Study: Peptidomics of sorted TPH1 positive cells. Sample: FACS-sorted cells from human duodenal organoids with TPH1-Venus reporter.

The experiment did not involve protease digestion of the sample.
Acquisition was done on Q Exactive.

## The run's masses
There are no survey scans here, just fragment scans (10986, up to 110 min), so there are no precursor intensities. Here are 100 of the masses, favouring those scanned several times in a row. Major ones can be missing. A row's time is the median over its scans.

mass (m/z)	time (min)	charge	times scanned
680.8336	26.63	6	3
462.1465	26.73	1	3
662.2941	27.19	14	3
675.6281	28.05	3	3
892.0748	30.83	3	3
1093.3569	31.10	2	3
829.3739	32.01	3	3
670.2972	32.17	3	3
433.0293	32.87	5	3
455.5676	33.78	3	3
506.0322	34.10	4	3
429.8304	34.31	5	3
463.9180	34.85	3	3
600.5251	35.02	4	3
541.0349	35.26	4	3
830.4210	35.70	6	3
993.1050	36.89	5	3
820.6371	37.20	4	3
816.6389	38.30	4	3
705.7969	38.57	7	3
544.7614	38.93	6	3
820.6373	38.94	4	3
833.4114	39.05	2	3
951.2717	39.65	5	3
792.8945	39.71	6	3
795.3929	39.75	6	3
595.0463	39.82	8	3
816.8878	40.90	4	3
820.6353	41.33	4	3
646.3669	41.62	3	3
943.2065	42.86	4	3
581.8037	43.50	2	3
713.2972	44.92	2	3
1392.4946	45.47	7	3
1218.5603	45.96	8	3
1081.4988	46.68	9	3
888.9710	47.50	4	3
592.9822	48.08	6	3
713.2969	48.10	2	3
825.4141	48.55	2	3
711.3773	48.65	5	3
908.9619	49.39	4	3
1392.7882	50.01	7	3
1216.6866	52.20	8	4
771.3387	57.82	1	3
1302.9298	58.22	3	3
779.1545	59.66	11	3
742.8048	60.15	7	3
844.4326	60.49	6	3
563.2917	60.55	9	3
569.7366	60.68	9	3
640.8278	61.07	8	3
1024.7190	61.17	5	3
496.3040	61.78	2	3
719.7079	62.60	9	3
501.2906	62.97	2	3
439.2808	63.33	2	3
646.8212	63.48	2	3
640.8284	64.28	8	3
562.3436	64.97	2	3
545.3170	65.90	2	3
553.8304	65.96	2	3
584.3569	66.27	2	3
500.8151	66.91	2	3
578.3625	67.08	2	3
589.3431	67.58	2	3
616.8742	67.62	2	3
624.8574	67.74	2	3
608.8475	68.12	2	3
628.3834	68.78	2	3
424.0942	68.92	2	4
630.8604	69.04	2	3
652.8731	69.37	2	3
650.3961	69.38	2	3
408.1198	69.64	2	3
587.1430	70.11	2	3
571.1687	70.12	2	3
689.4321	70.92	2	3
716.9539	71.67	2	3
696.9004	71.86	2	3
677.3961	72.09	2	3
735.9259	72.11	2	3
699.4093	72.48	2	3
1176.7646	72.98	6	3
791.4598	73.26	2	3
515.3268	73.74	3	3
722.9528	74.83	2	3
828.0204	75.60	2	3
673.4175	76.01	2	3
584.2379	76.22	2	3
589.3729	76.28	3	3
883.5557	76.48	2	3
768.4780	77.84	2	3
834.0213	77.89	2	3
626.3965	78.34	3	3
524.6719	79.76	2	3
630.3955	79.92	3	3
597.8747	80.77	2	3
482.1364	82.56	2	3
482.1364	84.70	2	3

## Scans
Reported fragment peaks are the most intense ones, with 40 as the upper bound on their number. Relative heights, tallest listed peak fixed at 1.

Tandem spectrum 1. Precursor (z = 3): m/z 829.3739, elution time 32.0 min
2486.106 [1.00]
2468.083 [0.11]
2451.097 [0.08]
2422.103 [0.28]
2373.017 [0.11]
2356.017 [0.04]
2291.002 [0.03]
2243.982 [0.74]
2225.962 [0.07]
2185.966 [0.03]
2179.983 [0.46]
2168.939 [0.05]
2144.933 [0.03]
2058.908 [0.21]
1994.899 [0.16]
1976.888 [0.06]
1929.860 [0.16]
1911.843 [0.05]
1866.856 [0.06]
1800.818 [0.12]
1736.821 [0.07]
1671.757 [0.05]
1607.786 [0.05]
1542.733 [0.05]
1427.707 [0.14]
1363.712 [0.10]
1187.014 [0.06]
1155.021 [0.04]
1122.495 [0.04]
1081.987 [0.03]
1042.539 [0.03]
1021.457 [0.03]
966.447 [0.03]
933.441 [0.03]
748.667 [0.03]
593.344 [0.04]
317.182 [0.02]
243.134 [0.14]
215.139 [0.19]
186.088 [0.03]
Annotated peaks: {"2486.106": "precursor", "2243.982": "y19", "2179.983": "y19-CH4SO", "2058.908": "y17", "215.139": "a2", "1994.899": "y17-CH4SO", "1929.860": "y16", "243.134": "b2", "1427.707": "y12", "1800.818": "y15", "2373.017": "y20", "1363.712": "y12-CH4SO", "1736.821": "y15-CH4SO", "2225.962": "y19-H2O", "1187.014": "y20++", "1911.843": "y16-H2O", "1542.733": "y13", "2168.939": "y18-H2O", "1607.786": "y14-CH4SO", "1122.495": "y19++", "593.344": "y5", "2356.017": "y20-NH3", "1155.021": "y20-CH4SO++", "186.088": "internal GQ", "1042.539": "y9", "748.667": "y19+++"}
Proposed sequence: LEGQEEEEDNRDSSM[Oxidation]KLSFRA (99%)
Source protein: Chromogranin-A (CHGA, P10645)

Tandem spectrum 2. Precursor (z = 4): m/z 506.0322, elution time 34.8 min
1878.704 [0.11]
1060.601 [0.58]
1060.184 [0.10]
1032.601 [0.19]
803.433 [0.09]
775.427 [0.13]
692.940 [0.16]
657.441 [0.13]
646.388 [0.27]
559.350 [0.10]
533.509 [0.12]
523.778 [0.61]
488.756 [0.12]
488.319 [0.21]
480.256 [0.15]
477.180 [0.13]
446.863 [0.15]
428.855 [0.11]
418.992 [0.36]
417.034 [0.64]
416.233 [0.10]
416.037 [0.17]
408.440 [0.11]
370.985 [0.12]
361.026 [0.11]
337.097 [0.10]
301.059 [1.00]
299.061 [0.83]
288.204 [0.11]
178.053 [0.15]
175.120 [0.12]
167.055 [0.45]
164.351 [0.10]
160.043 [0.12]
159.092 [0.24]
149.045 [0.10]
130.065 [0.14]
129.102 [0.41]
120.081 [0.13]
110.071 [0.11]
Annotated peaks: {"1060.601": "b9", "646.388": "y6", "159.092": "W immonium", "488.319": "y4", "1032.601": "a9", "775.427": "y7", "175.120": "y1", "110.071": "H immonium", "288.204": "y2", "416.233": "b10+++", "559.350": "y5", "803.433": "y13++"}
Proposed sequence: SSKITHRIHWESASLLR (99%)
Source protein: Complement C3 (C3, P01024)

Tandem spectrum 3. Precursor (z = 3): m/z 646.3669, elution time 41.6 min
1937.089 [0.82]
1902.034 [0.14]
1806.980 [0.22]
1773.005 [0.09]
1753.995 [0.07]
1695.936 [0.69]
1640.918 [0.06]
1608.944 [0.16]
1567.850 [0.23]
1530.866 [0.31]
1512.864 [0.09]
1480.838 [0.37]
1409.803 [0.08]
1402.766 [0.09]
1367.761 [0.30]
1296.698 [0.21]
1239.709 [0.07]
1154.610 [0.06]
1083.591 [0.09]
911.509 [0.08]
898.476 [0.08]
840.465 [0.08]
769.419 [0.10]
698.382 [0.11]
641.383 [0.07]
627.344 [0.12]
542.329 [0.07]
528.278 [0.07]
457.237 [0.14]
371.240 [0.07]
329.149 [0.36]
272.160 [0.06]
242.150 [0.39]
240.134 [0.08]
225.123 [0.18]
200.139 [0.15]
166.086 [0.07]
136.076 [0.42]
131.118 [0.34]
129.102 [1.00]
Annotated peaks: {"1937.089": "precursor", "1695.936": "y16", "136.076": "Y immonium", "242.150": "b2", "1480.838": "b15", "329.149": "y2", "1567.850": "y15", "1806.980": "y17-NH3", "1296.698": "y12", "225.123": "b2-NH3", "1608.944": "b16", "200.139": "internal AK", "457.237": "y3", "1083.591": "y9", "1409.803": "b14", "898.476": "y7", "1753.995": "b17-H2O", "528.278": "y4", "166.086": "y1", "272.160": "internal SLA", "1154.610": "y10"}
Proposed sequence: LQKSLAAAAGKQELAKYF (99%)
Source protein: Somatostatin (SST, P61278)

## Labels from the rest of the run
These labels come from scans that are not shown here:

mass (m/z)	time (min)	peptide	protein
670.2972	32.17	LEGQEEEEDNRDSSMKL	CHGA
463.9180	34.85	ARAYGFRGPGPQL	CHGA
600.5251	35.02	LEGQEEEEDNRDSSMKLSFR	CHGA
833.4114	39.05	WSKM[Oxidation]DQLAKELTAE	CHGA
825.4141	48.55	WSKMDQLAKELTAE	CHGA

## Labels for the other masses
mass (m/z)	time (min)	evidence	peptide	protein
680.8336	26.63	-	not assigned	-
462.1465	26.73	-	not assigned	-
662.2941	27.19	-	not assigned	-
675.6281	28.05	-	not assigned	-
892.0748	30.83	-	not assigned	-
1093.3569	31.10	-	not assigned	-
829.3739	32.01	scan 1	LEGQEEEEDNRDSSM[Oxidation]KLSFRA	CHGA
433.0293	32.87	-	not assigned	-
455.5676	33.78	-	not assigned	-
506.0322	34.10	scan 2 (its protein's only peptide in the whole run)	SSKITHRIHWESASLLR	C3 (rests on one peptide)
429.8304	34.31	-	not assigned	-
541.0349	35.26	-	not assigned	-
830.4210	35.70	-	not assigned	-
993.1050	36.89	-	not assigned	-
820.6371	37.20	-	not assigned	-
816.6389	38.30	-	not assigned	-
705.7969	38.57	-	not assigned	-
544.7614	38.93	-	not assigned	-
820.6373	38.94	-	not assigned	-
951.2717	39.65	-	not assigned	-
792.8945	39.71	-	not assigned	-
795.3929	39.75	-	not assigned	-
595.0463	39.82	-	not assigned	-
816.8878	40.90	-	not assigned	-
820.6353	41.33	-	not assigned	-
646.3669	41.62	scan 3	LQKSLAAAAGKQELAKYF	SST
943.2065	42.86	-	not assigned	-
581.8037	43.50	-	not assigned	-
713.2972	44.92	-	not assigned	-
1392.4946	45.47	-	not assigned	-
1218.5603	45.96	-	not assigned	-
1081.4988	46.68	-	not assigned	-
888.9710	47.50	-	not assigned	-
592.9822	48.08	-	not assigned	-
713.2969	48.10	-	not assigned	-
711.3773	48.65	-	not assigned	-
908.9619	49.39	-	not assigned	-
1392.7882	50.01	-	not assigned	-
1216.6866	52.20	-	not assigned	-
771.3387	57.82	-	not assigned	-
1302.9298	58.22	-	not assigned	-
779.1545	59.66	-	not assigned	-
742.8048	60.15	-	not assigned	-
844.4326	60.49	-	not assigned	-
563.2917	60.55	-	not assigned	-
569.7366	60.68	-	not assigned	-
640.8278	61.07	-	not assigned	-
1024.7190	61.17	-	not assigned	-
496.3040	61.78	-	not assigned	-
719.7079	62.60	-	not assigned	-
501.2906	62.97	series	probably an ethoxylated polymer, one of a series with steps of C2H4O	-
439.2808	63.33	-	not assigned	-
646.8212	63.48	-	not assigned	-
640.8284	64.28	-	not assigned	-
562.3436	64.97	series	probably an ethoxylated polymer, one of a series with steps of C2H4O	-
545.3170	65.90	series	probably an ethoxylated polymer, one of a series with steps of C2H4O	-
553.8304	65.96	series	probably an ethoxylated polymer, one of a series with steps of C2H4O	-
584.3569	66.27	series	probably an ethoxylated polymer, one of a series with steps of C2H4O	-
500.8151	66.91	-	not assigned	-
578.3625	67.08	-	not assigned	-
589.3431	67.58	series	probably an ethoxylated polymer, one of a series with steps of C2H4O	-
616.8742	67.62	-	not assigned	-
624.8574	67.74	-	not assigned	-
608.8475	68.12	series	probably an ethoxylated polymer, one of a series with steps of C2H4O	-
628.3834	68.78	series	probably an ethoxylated polymer, one of a series with steps of C2H4O	-
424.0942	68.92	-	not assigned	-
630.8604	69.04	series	probably an ethoxylated polymer, one of a series with steps of C2H4O	-
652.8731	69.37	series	probably an ethoxylated polymer, one of a series with steps of C2H4O	-
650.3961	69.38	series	probably an ethoxylated polymer, one of a series with steps of C2H4O	-
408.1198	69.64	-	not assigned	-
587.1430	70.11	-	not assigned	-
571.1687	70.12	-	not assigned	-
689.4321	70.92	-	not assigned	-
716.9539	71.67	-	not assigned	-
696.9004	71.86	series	probably an ethoxylated polymer, one of a series with steps of C2H4O	-
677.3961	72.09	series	probably an ethoxylated polymer, one of a series with steps of C2H4O	-
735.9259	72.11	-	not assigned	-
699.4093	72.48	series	probably an ethoxylated polymer, one of a series with steps of C2H4O	-
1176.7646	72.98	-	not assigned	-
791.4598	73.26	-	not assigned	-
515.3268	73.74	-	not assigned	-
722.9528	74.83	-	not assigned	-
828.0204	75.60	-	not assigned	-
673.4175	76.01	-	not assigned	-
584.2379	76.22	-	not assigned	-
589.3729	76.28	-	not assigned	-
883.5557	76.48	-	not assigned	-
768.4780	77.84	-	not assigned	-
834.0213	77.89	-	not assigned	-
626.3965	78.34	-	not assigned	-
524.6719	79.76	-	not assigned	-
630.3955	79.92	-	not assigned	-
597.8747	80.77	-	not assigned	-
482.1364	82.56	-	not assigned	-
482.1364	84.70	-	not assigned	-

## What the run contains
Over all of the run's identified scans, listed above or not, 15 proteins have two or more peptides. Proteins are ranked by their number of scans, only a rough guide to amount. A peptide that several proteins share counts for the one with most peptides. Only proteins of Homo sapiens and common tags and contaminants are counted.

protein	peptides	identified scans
Chromogranin-A (CHGA, P10645)	46	153
Somatostatin (SST, P61278)	14	31
Secretogranin-1 (CHGB, P05060)	4	4
Promotilin (MLN, P12872)	3	4
Secretogranin-2 (SCG2, P13521)	3	3
Albumin (ALB, P02768)	3	3
Dermcidin (DCD, P81605), a common contaminant	3	3
Alpha-2-HS-glycoprotein (AHSG, P02765)	2	3
Neuroendocrine convertase 1 (PCSK1, P29120)	2	3
Serotransferrin (TF, P02787)	2	2
Thymosin beta-4 (TMSB4X, P62328)	2	2
Cholecystokinin (CCK, P06307)	2	2
Fibrinogen alpha chain (FGA, P02671)	2	2
Keratin, type II cytoskeletal 8 (KRT8, P05787)	2	2
Trefoil factor 3 (TFF3, Q07654)	2	2